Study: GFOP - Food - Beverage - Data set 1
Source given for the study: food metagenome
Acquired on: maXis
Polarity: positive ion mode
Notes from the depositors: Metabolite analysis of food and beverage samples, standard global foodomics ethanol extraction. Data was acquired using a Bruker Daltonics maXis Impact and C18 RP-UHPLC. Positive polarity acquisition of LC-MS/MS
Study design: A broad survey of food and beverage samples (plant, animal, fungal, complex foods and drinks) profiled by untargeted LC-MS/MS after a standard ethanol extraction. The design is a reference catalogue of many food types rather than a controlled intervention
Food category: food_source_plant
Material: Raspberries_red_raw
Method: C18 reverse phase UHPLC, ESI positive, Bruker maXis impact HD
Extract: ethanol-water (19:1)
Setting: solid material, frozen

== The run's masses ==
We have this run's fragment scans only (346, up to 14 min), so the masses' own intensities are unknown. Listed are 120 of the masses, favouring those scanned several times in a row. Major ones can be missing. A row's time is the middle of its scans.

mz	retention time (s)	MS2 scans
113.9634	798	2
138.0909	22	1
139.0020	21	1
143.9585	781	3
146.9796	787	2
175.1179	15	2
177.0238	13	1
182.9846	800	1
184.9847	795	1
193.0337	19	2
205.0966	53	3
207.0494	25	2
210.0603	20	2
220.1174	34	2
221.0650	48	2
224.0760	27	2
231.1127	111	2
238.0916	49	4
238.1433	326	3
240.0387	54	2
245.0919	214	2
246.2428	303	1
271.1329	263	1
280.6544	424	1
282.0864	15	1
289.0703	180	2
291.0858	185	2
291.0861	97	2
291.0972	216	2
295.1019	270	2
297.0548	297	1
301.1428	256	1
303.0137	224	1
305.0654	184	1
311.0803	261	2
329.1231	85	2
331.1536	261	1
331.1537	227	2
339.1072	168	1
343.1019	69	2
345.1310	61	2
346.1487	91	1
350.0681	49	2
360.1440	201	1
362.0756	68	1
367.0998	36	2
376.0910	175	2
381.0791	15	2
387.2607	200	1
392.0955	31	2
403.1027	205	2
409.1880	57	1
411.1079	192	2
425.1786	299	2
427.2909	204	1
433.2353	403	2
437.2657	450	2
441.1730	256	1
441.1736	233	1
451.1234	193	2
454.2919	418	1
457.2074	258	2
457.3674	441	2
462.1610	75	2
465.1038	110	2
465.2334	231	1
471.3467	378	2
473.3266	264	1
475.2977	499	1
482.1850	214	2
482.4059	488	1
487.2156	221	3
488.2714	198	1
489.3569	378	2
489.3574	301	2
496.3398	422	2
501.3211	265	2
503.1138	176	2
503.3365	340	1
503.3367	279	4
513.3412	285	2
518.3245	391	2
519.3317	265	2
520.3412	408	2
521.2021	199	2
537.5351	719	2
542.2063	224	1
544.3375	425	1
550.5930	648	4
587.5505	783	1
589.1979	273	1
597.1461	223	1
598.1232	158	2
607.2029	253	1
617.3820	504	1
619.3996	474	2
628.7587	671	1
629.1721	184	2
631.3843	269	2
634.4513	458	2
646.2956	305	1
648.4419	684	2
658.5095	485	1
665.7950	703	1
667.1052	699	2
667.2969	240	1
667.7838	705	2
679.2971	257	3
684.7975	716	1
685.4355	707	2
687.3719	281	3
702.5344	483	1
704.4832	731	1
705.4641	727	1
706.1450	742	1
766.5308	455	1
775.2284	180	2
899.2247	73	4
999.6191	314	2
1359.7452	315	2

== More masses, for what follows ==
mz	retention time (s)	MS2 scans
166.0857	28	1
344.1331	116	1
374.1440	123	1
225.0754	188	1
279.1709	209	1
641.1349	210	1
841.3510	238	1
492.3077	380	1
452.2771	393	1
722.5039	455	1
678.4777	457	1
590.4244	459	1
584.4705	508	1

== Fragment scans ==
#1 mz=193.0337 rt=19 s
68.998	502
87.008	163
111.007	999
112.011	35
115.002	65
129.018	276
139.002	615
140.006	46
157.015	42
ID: Citric acid, C6H8O7, [M+H]+, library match (level 2). SMILES O=C(O)CC(O)(CC(=O)O)C(=O)O. Belongs to Carboxylic acids and derivatives.
Peak formulas, by exact mass: 129.018 = C5H5O4+; 115.002 = C4H3O4+; 111.007 = C5H3O3+; 87.008 = C3H3O3+; 68.998 = C3HO2+

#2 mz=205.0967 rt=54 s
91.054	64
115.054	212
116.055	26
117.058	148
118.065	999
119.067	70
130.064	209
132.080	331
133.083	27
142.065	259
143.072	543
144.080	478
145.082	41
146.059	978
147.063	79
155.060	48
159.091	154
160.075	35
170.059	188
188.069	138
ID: [M+H]+ of Tryptophan (C11H12N2O2); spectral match. NC(Cc1c[nH]c2ccccc12)C(=O)O. Compound class: Organoheterocyclic compounds > Indoles and derivatives.
Peak formulas, by exact mass: 188.069 = C11H10NO2+; 170.059 = C11H8NO+; 159.091 = C10H11N2+ tryptophan immonium; 146.059 = C9H8NO+; 144.080 = C10H10N+; 142.065 = C10H8N+; 132.080 = C9H10N+; 130.064 = C9H8N+ indolylmethyl (quinolinium); 118.065 = C8H8N+; 115.054 = C9H7+; 91.054 = C7H7+

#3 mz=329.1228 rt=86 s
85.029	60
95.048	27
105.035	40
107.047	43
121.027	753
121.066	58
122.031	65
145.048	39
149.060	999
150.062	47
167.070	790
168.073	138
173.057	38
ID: 1-(4-hydroxyphenyl)-3-[(2R,3R,4S,5S,6R)-3,4,5-trihydroxy-6-(hydroxymethyl)oxan-2-yl]oxypropan-1-one, C15H20O8, [M+H]+, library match (level 2). SMILES O=C(CCOC1OC(CO)C(O)C(O)C1O)c1ccc(O)cc1 Regioisomers cannot be ruled out by MS2. Belongs to Fatty Acyls.
Peak formulas, by exact mass: 167.070 = C9H11O3+; 149.060 = C9H9O2+; 121.066 = C8H9O+; 121.027 = C7H5O2+; 85.029 = C4H5O2+

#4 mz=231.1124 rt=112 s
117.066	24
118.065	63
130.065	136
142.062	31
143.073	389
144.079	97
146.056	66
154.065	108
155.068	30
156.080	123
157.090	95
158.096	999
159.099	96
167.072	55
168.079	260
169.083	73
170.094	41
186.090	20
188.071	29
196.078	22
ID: [M+H]+, C13H14N2O2, CC1NC(C(=O)O)Cc2c1[nH]c1ccccc21, Tetrahydroharman-3-carboxylic acid [level 2]. Compound class: Alkaloids and derivatives / Harmala alkaloids.
Peak formulas, by exact mass: 188.071 = C11H10NO2+; 168.079 = C12H10N+; 158.096 = C11H12N+; 156.080 = C11H10N+; 154.065 = C11H8N+; 130.065 = C9H8N+ indolylmethyl (quinolinium); 118.065 = C8H8N+; 117.066 = C4H9N2O2+

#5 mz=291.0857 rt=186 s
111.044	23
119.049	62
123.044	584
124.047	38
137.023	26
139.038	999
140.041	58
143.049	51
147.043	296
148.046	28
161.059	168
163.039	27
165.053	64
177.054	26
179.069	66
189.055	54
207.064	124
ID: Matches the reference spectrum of epicatechin. Formula C15H14O6, ion [M+H]+, structure Oc1cc(O)c2c(c1)OC(c1ccc(O)c(O)c1)C(O)C2. Ambiguous: 3`,4,4`,5,7-Pentahydroxyflavan (Oc1cc(O)c2c(c1)OC(c1ccc(O)c(O)c1)CC2O) fits too. Belongs to Phenylpropanoids and polyketides > Flavonoids.
Peak formulas, by exact mass: 207.064 = C11H11O4+; 189.055 = C11H9O3+; 179.069 = C10H11O3+; 177.054 = C10H9O3+; 165.053 = C9H9O3+; 163.039 = C9H7O3+; 161.059 = C10H9O2+; 147.043 = C9H7O2+; 143.049 = C10H7O+; 139.038 = C7H7O3+; 137.023 = C7H5O3+; 123.044 = C7H7O2+; 119.049 = C8H7O+; 111.044 = C6H7O2+

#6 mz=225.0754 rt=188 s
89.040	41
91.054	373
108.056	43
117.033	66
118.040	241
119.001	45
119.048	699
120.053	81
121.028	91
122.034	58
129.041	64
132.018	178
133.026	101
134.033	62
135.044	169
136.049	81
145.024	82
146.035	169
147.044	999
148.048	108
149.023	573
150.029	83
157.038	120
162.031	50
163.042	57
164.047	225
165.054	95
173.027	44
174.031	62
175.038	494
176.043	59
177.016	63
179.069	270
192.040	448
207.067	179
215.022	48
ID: C11H12O5, [M+H]+: Sinapic acid or an isomer (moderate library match). COc1cc(C=CC(=O)O)cc(OC)c1O Ambiguous: 6,8-dihydroxy-7-methoxy-3-methyl-3,4-dihydroisochromen-1-one (COc1c(O)cc2c(c1O)C(=O)OC(C)C2) fits too. Belongs to Phenylpropanoids and polyketides / Cinnamic acids and derivatives.
Peak formulas, by exact mass: 207.067 = C11H11O4+; 179.069 = C10H11O3+; 175.038 = C10H7O3+; 149.023 = C8H5O3+; 147.044 = C9H7O2+; 135.044 = C8H7O2+; 121.028 = C7H5O2+; 119.048 = C8H7O+; 117.033 = C8H5O+; 91.054 = C7H7+; 89.040 = C7H5+

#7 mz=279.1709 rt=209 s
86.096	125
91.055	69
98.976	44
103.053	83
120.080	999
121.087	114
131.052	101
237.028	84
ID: [M+H]+ of C15H22N2O3; a weak lead is H-Phe-Leu-OH, CC(C)CC(NC(=O)C(N)Cc1ccccc1)C(=O)O or something close to it. Class: Carboxylic acids and derivatives.
Peak formulas, by exact mass: 121.087 = C5H13O3+; 120.080 = C8H10N+; 103.053 = C8H7+; 91.055 = C7H7+; 86.096 = C5H12N+

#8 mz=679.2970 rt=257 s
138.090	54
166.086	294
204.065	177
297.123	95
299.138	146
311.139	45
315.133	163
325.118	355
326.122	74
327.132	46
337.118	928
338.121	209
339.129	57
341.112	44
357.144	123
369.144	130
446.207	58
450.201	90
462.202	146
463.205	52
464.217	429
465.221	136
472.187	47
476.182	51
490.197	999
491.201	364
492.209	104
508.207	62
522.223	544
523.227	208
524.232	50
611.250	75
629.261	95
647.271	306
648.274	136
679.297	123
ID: Tentatively Hv-NCC-1, COC(=O)C1C(=O)c2c([nH]c(Cc3[nH]c(C=O)c(C)c3CCO)c2C)C1c1[nH]c(CC2NC(=O)C(C(O)CO)=C2C)c(C)c1CCC(=O)O (C35H42N4O10, [M+H]+). Class: Tetrapyrroles and derivatives.
Structure candidates for C35H42N4O10 [M+H]+, most likely first: Hv-NCC-1, COC(=O)C1C(=O)c2c([nH]c(Cc3[nH]c(C=O)c(C)c3CCO)c2C)C1c1[nH]c(CC2NC(=O)C(C(O)CO)=C2C)c(C)c1CCC(=O)O 0.69; other 0.31
Peak formulas, by exact mass: 679.297 = C35H43N4O10+ precursor; 647.271 = C34H39N4O9+; 629.261 = C34H37N4O8+; 611.250 = C34H35N4O7+; 476.182 = C26H26N3O6+; 462.202 = C26H28N3O5+; 446.207 = C26H28N3O4+; 369.144 = C20H21N2O5+; 357.144 = C19H21N2O5+; 341.112 = C18H17N2O5+; 337.118 = C19H17N2O4+; 325.118 = C18H17N2O4+; 315.133 = C17H19N2O4+; 311.139 = C18H19N2O3+; 299.138 = C17H19N2O3+; 297.123 = C17H17N2O3+; 204.065 = C11H10NO3+; 166.086 = C9H12NO2+; 138.090 = C8H12NO+

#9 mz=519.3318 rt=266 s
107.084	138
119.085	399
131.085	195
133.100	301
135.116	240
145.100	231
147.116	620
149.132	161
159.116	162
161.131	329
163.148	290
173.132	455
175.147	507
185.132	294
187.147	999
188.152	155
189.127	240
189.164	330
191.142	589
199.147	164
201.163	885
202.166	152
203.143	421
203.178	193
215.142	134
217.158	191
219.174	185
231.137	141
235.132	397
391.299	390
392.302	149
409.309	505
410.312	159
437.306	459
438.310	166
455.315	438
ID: [M+H]+ of C30H46O7; probably CC1(C)CCC2(C(=O)O)CCC3(C)C(=CCC4C5(C)CC(O)C(O)C(C)(C(=O)O)C5CCC43C)C2C1O or a near isomer. Class: Prenol lipids.
Peak formulas, by exact mass: 455.315 = C29H43O4+; 437.306 = C29H41O3+; 409.309 = C28H41O2+; 391.299 = C28H39O+; 235.132 = C14H19O3+; 231.137 = C15H19O2+; 219.174 = C15H23O+; 217.158 = C15H21O+; 215.142 = C15H19O+; 203.178 = C15H23+; 203.143 = C14H19O+; 201.163 = C15H21+; 199.147 = C15H19+; 191.142 = C13H19O+; 189.164 = C14H21+; 189.127 = C13H17O+; 187.147 = C14H19+; 185.132 = C14H17+; 175.147 = C13H19+; 173.132 = C13H17+; 163.148 = C12H19+; 161.131 = C12H17+; 159.116 = C12H15+; 149.132 = C11H17+; 147.116 = C11H15+; 145.100 = C11H13+; 135.116 = C10H15+; 133.100 = C10H13+; 131.085 = C10H11+; 119.085 = C9H11+; 107.084 = C8H11+

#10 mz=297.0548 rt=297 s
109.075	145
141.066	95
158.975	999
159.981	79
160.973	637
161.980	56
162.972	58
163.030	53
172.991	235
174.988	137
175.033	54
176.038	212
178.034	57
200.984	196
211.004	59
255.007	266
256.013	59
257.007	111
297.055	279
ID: Best structure, with high confidence: imazalil, C=CCOC(Cn1ccnc1)c1ccc(Cl)cc1Cl (C14H14Cl2N2O, [M+H]+). Class: Benzene and substituted derivatives.
Structure candidates for C14H14Cl2N2O [M+H]+, most likely first: imazalil, C=CCOC(Cn1ccnc1)c1ccc(Cl)cc1Cl 0.99; other 0.01
Peak formulas, by exact mass: 297.055 = C14H15Cl2N2O+ precursor; 255.007 = C11H9Cl2N2O+; 172.991 = C8H7Cl2+; 162.972 = C6H5Cl2O+; 158.975 = C7H5Cl2+; 109.075 = C6H9N2+

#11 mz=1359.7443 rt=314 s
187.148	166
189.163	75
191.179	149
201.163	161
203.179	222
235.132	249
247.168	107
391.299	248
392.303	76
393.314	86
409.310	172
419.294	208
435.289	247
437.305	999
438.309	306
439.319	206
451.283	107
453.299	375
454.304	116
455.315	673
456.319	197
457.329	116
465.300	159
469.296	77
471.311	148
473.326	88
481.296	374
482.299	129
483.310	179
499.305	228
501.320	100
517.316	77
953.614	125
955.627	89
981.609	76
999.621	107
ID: [M+H]+ of C72H110O24; probably Coreanoside F1, CC1CCC2(C(=O)OC3OC(CO)C(O)C(O)C3O)CCC3(C)C(=CCC4C5(C)CC(O)C(O)C(C)(C(=O)OC6C(O)CC7(C)C(CCC8(C)C7CC=C7C9C(C(=O)OC%10OC(CO)C(O)C(O)C%10O)(CCC(C)C9(C)O)CCC78C)C6(CO)C(=O)O)C5CCC43C)C2C1(C)O or a near isomer.
Structure candidates for C72H110O24 [M+H]+, most likely first: Coreanoside F1, CC1CCC2(C(=O)OC3OC(CO)C(O)C(O)C3O)CCC3(C)C(=CCC4C5(C)CC(O)C(O)C(C)(C(=O)OC6C(O)CC7(C)C(CCC8(C)C7CC=C7C9C(C(=O)OC%10OC(CO)C(O)C(O)C%10O)(CCC(C)C9(C)O)CCC78C)C6(CO)C(=O)O)C5CCC43C)C2C1(C)O 0.27; CC1(C)CCC2(C(=O)OC3OC(CO)C(O)C(O)C3O)CCC3(C)C(=CCC4C5(C)CC(O)C(O)C(C)(C(=O)OC6C(O)CC7(C)C(CCC8(C)C7CC=C7C9C(O)C(C)(C)CCC9(C(=O)OC9OC(CO)C(O)C(O)C9O)CCC78C)C6(CO)C(=O)O)C5CCC43C)C2C1O 0.07; other 0.66
Peak formulas, by exact mass: 517.316 = C30H45O7+; 501.320 = C30H45O6+; 499.305 = C30H43O6+; 483.310 = C30H43O5+; 473.326 = C29H45O5+; 471.311 = C29H43O5+; 465.300 = C30H41O4+; 457.329 = C29H45O4+; 455.315 = C29H43O4+; 453.299 = C29H41O4+; 451.283 = C29H39O4+; 439.319 = C29H43O3+; 437.305 = C29H41O3+; 435.289 = C29H39O3+; 419.294 = C29H39O2+; 409.310 = C28H41O2+; 393.314 = C28H41O+; 391.299 = C28H39O+; 247.168 = C16H23O2+; 235.132 = C14H19O3+; 203.179 = C15H23+; 201.163 = C15H21+; 191.179 = C14H23+; 189.163 = C14H21+; 187.148 = C14H19+

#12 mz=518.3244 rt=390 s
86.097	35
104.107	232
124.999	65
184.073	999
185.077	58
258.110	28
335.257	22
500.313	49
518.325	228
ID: [M+H]+ of LPC 18:3, C26H48NO7P (rule-based lipid annotation).
Peak formulas, by exact mass: 518.325 = C26H49NO7P+ precursor; 500.313 = C26H47NO6P+; 184.073 = C5H15NO4P+; 124.999 = C2H6O4P+; 104.107 = C5H14NO+

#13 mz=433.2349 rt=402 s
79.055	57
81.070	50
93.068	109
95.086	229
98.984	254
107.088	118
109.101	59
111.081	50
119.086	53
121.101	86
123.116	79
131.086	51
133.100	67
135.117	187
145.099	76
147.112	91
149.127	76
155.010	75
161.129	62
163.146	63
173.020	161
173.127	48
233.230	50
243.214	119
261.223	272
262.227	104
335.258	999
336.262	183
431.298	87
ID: Tentatively the lipid LPA 18:3 (C21H37O7P, [M+H]+).
Peak formulas, by exact mass: 335.258 = C21H35O3+; 261.223 = C18H29O+; 173.020 = C3H10O6P+; 155.010 = C3H8O5P+; 135.117 = C10H15+; 133.100 = C10H13+; 131.086 = C10H11+; 123.116 = C9H15+; 121.101 = C9H13+; 119.086 = C9H11+; 111.081 = C7H11O+; 109.101 = C8H13+; 98.984 = H4O4P+; 95.086 = C7H11+; 93.068 = C7H9+; 81.070 = C6H9+; 79.055 = C6H7+

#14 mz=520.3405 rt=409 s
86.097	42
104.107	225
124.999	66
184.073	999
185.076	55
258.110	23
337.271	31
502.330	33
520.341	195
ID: lysophosphatidylcholine; LPC 18:2; C26H50NO7P; [M+H]+.
Peak formulas, by exact mass: 520.341 = C26H51NO7P+ precursor; 184.073 = C5H15NO4P+; 124.999 = C2H6O4P+; 104.107 = C5H14NO+; 86.097 = C5H12N+

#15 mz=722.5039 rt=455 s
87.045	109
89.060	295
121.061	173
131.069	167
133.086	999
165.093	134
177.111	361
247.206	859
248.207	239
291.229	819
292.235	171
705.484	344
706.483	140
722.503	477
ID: [M+NH4]+ of C37H68O12; a weak lead is CCCCCCCCCc1ccc(OCCOCCOCCOCCOCCOCCOCCOCCOCCOCCOCCO)cc1 or something close to it.
Structure candidates for C37H68O12 [M+NH4]+, most likely first: CCCCCCCCCc1ccc(OCCOCCOCCOCCOCCOCCOCCOCCOCCOCCOCCO)cc1 0.31; CCCCCCC(C)(C)c1ccc(OCCOCCOCCOCCOCCOCCOCCOCCOCCOCCOCCO)cc1 0.07; CCC(C)CCC(CC)c1ccc(OCCOCCOCCOCCOCCOCCOCCOCCOCCOCCOCCO)cc1 0.05; CCCCCC(C)(CC)c1ccc(OCCOCCOCCOCCOCCOCCOCCOCCOCCOCCOCCO)cc1 0.03; other 0.54
Peak formulas, by exact mass: 722.503 = C37H72NO12+ precursor; 291.229 = C19H31O2+; 247.206 = C17H27O+; 177.111 = C8H17O4+; 133.086 = C6H13O3+; 131.069 = C6H11O3+; 89.060 = C4H9O2+; 87.045 = C4H7O2+

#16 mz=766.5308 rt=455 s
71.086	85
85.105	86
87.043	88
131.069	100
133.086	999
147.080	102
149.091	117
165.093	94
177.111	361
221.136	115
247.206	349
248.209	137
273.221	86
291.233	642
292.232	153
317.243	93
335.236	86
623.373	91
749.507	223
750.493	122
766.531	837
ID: [M+NH4]+ of C39H72O13; a weak lead is CCCCCCCCCc1ccc(OCCOCCOCCOCCOCCOCCOCCOCCOCCOCCOCCOCCO)cc1 or something close to it. Class: Phenol ethers.
Structure candidates for C39H72O13 [M+NH4]+, most likely first: CCCCCCCCCc1ccc(OCCOCCOCCOCCOCCOCCOCCOCCOCCOCCOCCOCCO)cc1 0.36; CCC(C)CCC(CC)c1ccc(OCCOCCOCCOCCOCCOCCOCCOCCOCCOCCOCCOCCO)cc1 0.04; CCCCCCC(C)(C)c1ccc(OCCOCCOCCOCCOCCOCCOCCOCCOCCOCCOCCOCCO)cc1 0.03; other 0.57
Peak formulas, by exact mass: 766.531 = C39H76NO13+ precursor; 750.493 = C38H72NO13+; 749.507 = C39H73O13+; 335.236 = C24H31O+; 291.233 = C19H31O2+; 273.221 = C19H29O+; 247.206 = C17H27O+; 221.136 = C10H21O5+; 177.111 = C8H17O4+; 147.080 = C10H11O+; 133.086 = C6H13O3+; 131.069 = C6H11O3+; 87.043 = C4H7O2+; 71.086 = C5H11+

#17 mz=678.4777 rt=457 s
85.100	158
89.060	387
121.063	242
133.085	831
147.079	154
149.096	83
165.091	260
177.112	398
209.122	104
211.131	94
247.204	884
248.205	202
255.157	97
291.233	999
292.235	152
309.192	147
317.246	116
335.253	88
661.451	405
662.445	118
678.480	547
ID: [M+NH4]+ of C35H64O11; a weak lead is CCCCCCCCCc1ccc(OCCOCCOCCOCCOCCOCCOCCOCCOCCOCCO)cc1 or something close to it.
Structure candidates for C35H64O11 [M+NH4]+, most likely first: CCCCCCCCCc1ccc(OCCOCCOCCOCCOCCOCCOCCOCCOCCOCCO)cc1 0.27; CCCCCCC(C)(C)c1ccc(OCCOCCOCCOCCOCCOCCOCCOCCOCCOCCO)cc1 0.16; CC(C)CC(C)CC(C)c1ccc(OCCOCCOCCOCCOCCOCCOCCOCCOCCOCCO)cc1 0.04; other 0.53
Peak formulas, by exact mass: 678.480 = C35H68NO11+ precursor; 662.445 = C34H64NO11+; 661.451 = C35H65O11+; 317.246 = C21H33O2+; 309.192 = C14H29O7+; 291.233 = C19H31O2+; 255.157 = C14H23O4+; 247.204 = C17H27O+; 211.131 = C12H19O3+; 177.112 = C8H17O4+; 165.091 = C10H13O2+; 149.096 = C10H13O+; 147.079 = C10H11O+; 133.085 = C6H13O3+; 121.063 = C8H9O+; 89.060 = C4H9O2+; 85.100 = C6H13+

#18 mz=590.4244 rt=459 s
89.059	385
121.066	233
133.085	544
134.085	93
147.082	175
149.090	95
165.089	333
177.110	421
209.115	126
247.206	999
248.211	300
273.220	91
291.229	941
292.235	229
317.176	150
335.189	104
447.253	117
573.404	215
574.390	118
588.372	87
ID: [M+NH4]+ of C31H56O9; a weak lead is CCCCCCCCCc1ccc(OCCOCCOCCOCCOCCOCCOCCOCCO)cc1 or something close to it. Class: Benzene and substituted derivatives.
Structure candidates for C31H56O9 [M+NH4]+, most likely first: CCCCCCC(C)(C)c1ccc(OCCOCCOCCOCCOCCOCCOCCOCCO)cc1 0.19; CCCCCCCCCc1ccc(OCCOCCOCCOCCOCCOCCOCCOCCO)cc1 0.19; other 0.62
Peak formulas, by exact mass: 574.390 = C30H56NO9+; 291.229 = C19H31O2+; 273.220 = C19H29O+; 247.206 = C17H27O+; 209.115 = C12H17O3+; 165.089 = C10H13O2+; 147.082 = C10H11O+; 121.066 = C8H9O+

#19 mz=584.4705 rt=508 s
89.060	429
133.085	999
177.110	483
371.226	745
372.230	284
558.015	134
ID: [M+NH4]+ of C30H62O9; a weak lead is CCCCCCCCCCCCCCOCCOCCOCCOCCOCCOCCOCCOCCO or something close to it. Class: Organooxygen compounds.
Peak formulas, by exact mass: 371.226 = C16H35O9+; 177.110 = C8H17O4+; 133.085 = C6H13O3+; 89.060 = C4H9O2+

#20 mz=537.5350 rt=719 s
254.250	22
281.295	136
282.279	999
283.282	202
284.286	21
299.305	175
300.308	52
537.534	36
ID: [M+H]+ of C34H68N2O2; a weak lead is N-[2-(hexadecanoylamino)ethyl]hexadecanamide, CCCCCCCCCCCCCCCC(=O)NCCNC(=O)CCCCCCCCCCCCCCC or something close to it. Class: Fatty Acyls.
Peak formulas, by exact mass: 537.534 = C34H69N2O2+ precursor; 299.305 = C18H39N2O+; 282.279 = C18H36NO+; 281.295 = C18H37N2+

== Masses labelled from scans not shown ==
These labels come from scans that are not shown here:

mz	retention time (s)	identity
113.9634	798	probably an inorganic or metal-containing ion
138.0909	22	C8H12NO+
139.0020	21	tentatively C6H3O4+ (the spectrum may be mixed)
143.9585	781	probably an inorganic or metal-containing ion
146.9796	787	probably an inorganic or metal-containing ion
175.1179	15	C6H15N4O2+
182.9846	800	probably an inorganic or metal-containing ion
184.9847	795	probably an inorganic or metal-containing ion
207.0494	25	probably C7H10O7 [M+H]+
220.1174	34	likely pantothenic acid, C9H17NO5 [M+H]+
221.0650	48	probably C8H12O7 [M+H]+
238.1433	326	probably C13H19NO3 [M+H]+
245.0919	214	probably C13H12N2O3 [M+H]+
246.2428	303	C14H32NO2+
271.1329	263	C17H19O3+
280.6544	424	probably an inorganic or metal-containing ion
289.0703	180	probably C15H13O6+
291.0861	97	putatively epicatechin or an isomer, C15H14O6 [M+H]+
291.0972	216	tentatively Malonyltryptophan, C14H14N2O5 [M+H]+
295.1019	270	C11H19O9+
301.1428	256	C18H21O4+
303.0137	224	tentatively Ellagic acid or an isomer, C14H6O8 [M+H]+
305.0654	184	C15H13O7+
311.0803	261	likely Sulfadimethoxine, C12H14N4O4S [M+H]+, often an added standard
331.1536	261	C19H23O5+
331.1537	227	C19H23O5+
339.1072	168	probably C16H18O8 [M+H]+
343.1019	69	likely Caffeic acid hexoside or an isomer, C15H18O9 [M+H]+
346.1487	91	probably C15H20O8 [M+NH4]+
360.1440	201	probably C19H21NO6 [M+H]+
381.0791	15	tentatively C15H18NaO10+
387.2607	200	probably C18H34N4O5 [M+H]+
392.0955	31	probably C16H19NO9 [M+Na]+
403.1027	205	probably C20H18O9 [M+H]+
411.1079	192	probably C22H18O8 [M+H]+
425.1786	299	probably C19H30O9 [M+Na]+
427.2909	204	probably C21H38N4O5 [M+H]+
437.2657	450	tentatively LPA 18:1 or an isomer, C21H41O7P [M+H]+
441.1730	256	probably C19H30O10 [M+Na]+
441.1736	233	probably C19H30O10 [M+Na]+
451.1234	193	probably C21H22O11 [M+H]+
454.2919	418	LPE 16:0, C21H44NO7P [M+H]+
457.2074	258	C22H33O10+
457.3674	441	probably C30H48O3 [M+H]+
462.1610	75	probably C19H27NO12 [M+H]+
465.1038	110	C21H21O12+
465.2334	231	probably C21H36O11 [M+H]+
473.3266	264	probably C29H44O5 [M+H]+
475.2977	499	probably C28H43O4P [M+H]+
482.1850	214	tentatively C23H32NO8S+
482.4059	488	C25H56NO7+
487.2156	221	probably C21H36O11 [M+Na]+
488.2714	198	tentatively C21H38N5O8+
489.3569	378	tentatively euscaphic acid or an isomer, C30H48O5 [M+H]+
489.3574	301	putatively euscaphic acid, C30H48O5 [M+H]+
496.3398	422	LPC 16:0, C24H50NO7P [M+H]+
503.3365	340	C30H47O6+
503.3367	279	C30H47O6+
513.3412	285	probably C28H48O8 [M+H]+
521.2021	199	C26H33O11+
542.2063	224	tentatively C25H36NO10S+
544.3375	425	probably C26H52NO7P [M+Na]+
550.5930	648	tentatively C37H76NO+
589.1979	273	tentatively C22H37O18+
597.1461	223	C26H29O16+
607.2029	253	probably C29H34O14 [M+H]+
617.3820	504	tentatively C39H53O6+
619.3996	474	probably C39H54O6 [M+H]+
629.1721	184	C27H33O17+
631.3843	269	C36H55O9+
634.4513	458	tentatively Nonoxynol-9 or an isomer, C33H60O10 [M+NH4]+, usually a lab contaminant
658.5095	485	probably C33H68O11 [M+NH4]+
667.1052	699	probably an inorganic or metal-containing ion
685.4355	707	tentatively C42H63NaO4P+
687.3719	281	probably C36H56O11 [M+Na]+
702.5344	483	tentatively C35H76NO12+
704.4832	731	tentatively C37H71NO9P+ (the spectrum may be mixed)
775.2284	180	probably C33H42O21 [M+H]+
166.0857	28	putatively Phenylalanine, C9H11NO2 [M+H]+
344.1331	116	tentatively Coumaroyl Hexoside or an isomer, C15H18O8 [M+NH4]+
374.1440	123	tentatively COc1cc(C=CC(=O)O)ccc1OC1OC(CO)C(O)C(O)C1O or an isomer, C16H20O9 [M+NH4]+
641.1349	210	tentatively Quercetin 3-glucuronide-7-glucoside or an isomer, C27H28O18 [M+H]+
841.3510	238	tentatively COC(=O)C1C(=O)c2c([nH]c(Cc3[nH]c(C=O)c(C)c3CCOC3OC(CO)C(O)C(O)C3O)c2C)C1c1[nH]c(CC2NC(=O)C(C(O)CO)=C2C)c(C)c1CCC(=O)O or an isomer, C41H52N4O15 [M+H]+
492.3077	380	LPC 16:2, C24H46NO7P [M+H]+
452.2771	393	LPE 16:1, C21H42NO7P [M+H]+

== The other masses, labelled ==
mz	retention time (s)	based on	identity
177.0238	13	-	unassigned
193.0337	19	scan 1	putatively Citric acid, C6H8O7 [M+H]+
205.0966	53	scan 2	putatively Tryptophan, C11H12N2O2 [M+H]+
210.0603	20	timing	probably [M+NH4]+ of the molecule that gives 193.0337 (putatively Citric acid)
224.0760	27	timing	probably [M+NH4]+ of the molecule that gives 207.0494 (C7H10O7)
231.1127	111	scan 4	putatively Tetrahydroharman-3-carboxylic acid, C13H14N2O2 [M+H]+
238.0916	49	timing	probably [M+NH4]+ of the molecule that gives 221.0650 (C8H12O7)
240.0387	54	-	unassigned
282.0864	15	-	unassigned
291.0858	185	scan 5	putatively epicatechin or an isomer, C15H14O6 [M+H]+
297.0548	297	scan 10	imazalil, C14H14Cl2N2O [M+H]+
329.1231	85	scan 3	putatively 1-(4-hydroxyphenyl)-3-[(2R,3R,4S,5S,6R)-3,4,5-trihydroxy-6-(hydroxymethyl)oxan-2-yl]oxypropan-1-one or an isomer, C15H20O8 [M+H]+
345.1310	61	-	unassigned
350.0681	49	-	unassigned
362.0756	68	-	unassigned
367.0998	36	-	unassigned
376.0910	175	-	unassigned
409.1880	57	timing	probably [2M+H]+ of the molecule that gives 205.0966 (putatively Tryptophan)
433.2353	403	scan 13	tentatively LPA 18:3, C21H37O7P [M+H]+
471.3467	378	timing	probably [M+H-H2O]+ of the molecule that gives 489.3569 (tentatively euscaphic acid or an isomer)
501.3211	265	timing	probably [M+H-H2O]+ of the molecule that gives 519.3317 (C30H46O7)
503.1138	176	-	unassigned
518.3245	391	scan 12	LPC 18:3, C26H48NO7P [M+H]+
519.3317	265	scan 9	likely CC1(C)CCC2(C(=O)O)CCC3(C)C(=CCC4C5(C)CC(O)C(O)C(C)(C(=O)O)C5CCC43C)C2C1O or an isomer, C30H46O7 [M+H]+
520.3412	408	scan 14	LPC 18:2, C26H50NO7P [M+H]+
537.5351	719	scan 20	tentatively N-[2-(hexadecanoylamino)ethyl]hexadecanamide or an isomer, C34H68N2O2 [M+H]+, usually a lab contaminant
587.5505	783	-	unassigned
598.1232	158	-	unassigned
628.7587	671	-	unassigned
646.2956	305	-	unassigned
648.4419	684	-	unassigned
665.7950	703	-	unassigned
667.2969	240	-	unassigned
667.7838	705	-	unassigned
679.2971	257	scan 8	tentatively Hv-NCC-1, C35H42N4O10 [M+H]+
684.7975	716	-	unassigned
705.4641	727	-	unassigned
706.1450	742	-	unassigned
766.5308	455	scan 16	tentatively CCCCCCCCCc1ccc(OCCOCCOCCOCCOCCOCCOCCOCCOCCOCCOCCOCCO)cc1 or an isomer, C39H72O13 [M+NH4]+, usually a lab contaminant
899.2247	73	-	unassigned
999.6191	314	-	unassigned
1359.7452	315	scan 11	likely Coreanoside F1 or an isomer, C72H110O24 [M+H]+
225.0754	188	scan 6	tentatively Sinapic acid or an isomer, C11H12O5 [M+H]+
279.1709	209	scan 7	tentatively H-Phe-Leu-OH or an isomer, C15H22N2O3 [M+H]+
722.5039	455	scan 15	tentatively CCCCCCCCCc1ccc(OCCOCCOCCOCCOCCOCCOCCOCCOCCOCCOCCO)cc1 or an isomer, C37H68O12 [M+NH4]+, usually a lab contaminant
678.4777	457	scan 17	tentatively CCCCCCCCCc1ccc(OCCOCCOCCOCCOCCOCCOCCOCCOCCOCCO)cc1 or an isomer, C35H64O11 [M+NH4]+, usually a lab contaminant
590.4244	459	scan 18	tentatively CCCCCCCCCc1ccc(OCCOCCOCCOCCOCCOCCOCCOCCO)cc1 or an isomer, C31H56O9 [M+NH4]+, usually a lab contaminant
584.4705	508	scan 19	tentatively CCCCCCCCCCCCCCOCCOCCOCCOCCOCCOCCOCCOCCO or an isomer, C30H62O9 [M+NH4]+, usually a lab contaminant

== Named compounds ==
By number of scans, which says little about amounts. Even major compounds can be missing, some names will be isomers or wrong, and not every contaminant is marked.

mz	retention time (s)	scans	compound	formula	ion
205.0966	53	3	putatively Tryptophan	C11H12N2O2	[M+H]+
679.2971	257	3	tentatively Hv-NCC-1	C35H42N4O10	[M+H]+
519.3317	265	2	likely CC1(C)CCC2(C(=O)O)CCC3(C)C(=CCC4C5(C)CC(O)C(O)C(C)(C(=O)O)C5CCC43C)C2C1O or an isomer	C30H46O7	[M+H]+
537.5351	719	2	tentatively N-[2-(hexadecanoylamino)ethyl]hexadecanamide or an isomer, usually a lab contaminant	C34H68N2O2	[M+H]+
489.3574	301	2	putatively euscaphic acid	C30H48O5	[M+H]+
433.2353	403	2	tentatively LPA 18:3	C21H37O7P	[M+H]+
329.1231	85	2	putatively 1-(4-hydroxyphenyl)-3-[(2R,3R,4S,5S,6R)-3,4,5-trihydroxy-6-(hydroxymethyl)oxan-2-yl]oxypropan-1-one or an isomer	C15H20O8	[M+H]+
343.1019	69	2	likely Caffeic acid hexoside or an isomer	C15H18O9	[M+H]+
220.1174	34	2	likely pantothenic acid	C9H17NO5	[M+H]+
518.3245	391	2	LPC 18:3	C26H48NO7P	[M+H]+
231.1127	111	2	putatively Tetrahydroharman-3-carboxylic acid	C13H14N2O2	[M+H]+
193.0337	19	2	putatively Citric acid	C6H8O7	[M+H]+
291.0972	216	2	tentatively Malonyltryptophan	C14H14N2O5	[M+H]+
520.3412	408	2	LPC 18:2	C26H50NO7P	[M+H]+
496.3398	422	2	LPC 16:0	C24H50NO7P	[M+H]+
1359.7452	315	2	likely Coreanoside F1 or an isomer	C72H110O24	[M+H]+
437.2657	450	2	tentatively LPA 18:1 or an isomer	C21H41O7P	[M+H]+
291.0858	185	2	putatively epicatechin or an isomer	C15H14O6	[M+H]+
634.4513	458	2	tentatively Nonoxynol-9 or an isomer, usually a lab contaminant	C33H60O10	[M+NH4]+
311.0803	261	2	likely Sulfadimethoxine, often an added standard	C12H14N4O4S	[M+H]+
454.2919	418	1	LPE 16:0	C21H44NO7P	[M+H]+
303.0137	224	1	tentatively Ellagic acid or an isomer	C14H6O8	[M+H]+
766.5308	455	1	tentatively CCCCCCCCCc1ccc(OCCOCCOCCOCCOCCOCCOCCOCCOCCOCCOCCOCCO)cc1 or an isomer, usually a lab contaminant	C39H72O13	[M+NH4]+
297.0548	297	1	imazalil	C14H14Cl2N2O	[M+H]+
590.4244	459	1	tentatively CCCCCCCCCc1ccc(OCCOCCOCCOCCOCCOCCOCCOCCO)cc1 or an isomer, usually a lab contaminant	C31H56O9	[M+NH4]+
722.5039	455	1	tentatively CCCCCCCCCc1ccc(OCCOCCOCCOCCOCCOCCOCCOCCOCCOCCOCCO)cc1 or an isomer, usually a lab contaminant	C37H68O12	[M+NH4]+
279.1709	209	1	tentatively H-Phe-Leu-OH or an isomer	C15H22N2O3	[M+H]+
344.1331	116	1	tentatively Coumaroyl Hexoside or an isomer	C15H18O8	[M+NH4]+
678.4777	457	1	tentatively CCCCCCCCCc1ccc(OCCOCCOCCOCCOCCOCCOCCOCCOCCOCCO)cc1 or an isomer, usually a lab contaminant	C35H64O11	[M+NH4]+
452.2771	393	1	LPE 16:1	C21H42NO7P	[M+H]+
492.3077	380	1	LPC 16:2	C24H46NO7P	[M+H]+
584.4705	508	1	tentatively CCCCCCCCCCCCCCOCCOCCOCCOCCOCCOCCOCCOCCO or an isomer, usually a lab contaminant	C30H62O9	[M+NH4]+
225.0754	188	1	tentatively Sinapic acid or an isomer	C11H12O5	[M+H]+
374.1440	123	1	tentatively COc1cc(C=CC(=O)O)ccc1OC1OC(CO)C(O)C(O)C1O or an isomer	C16H20O9	[M+NH4]+
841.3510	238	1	tentatively COC(=O)C1C(=O)c2c([nH]c(Cc3[nH]c(C=O)c(C)c3CCOC3OC(CO)C(O)C(O)C3O)c2C)C1c1[nH]c(CC2NC(=O)C(C(O)CO)=C2C)c(C)c1CCC(=O)O or an isomer	C41H52N4O15	[M+H]+
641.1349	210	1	tentatively Quercetin 3-glucuronide-7-glucoside or an isomer	C27H28O18	[M+H]+
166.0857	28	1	putatively Phenylalanine	C9H11NO2	[M+H]+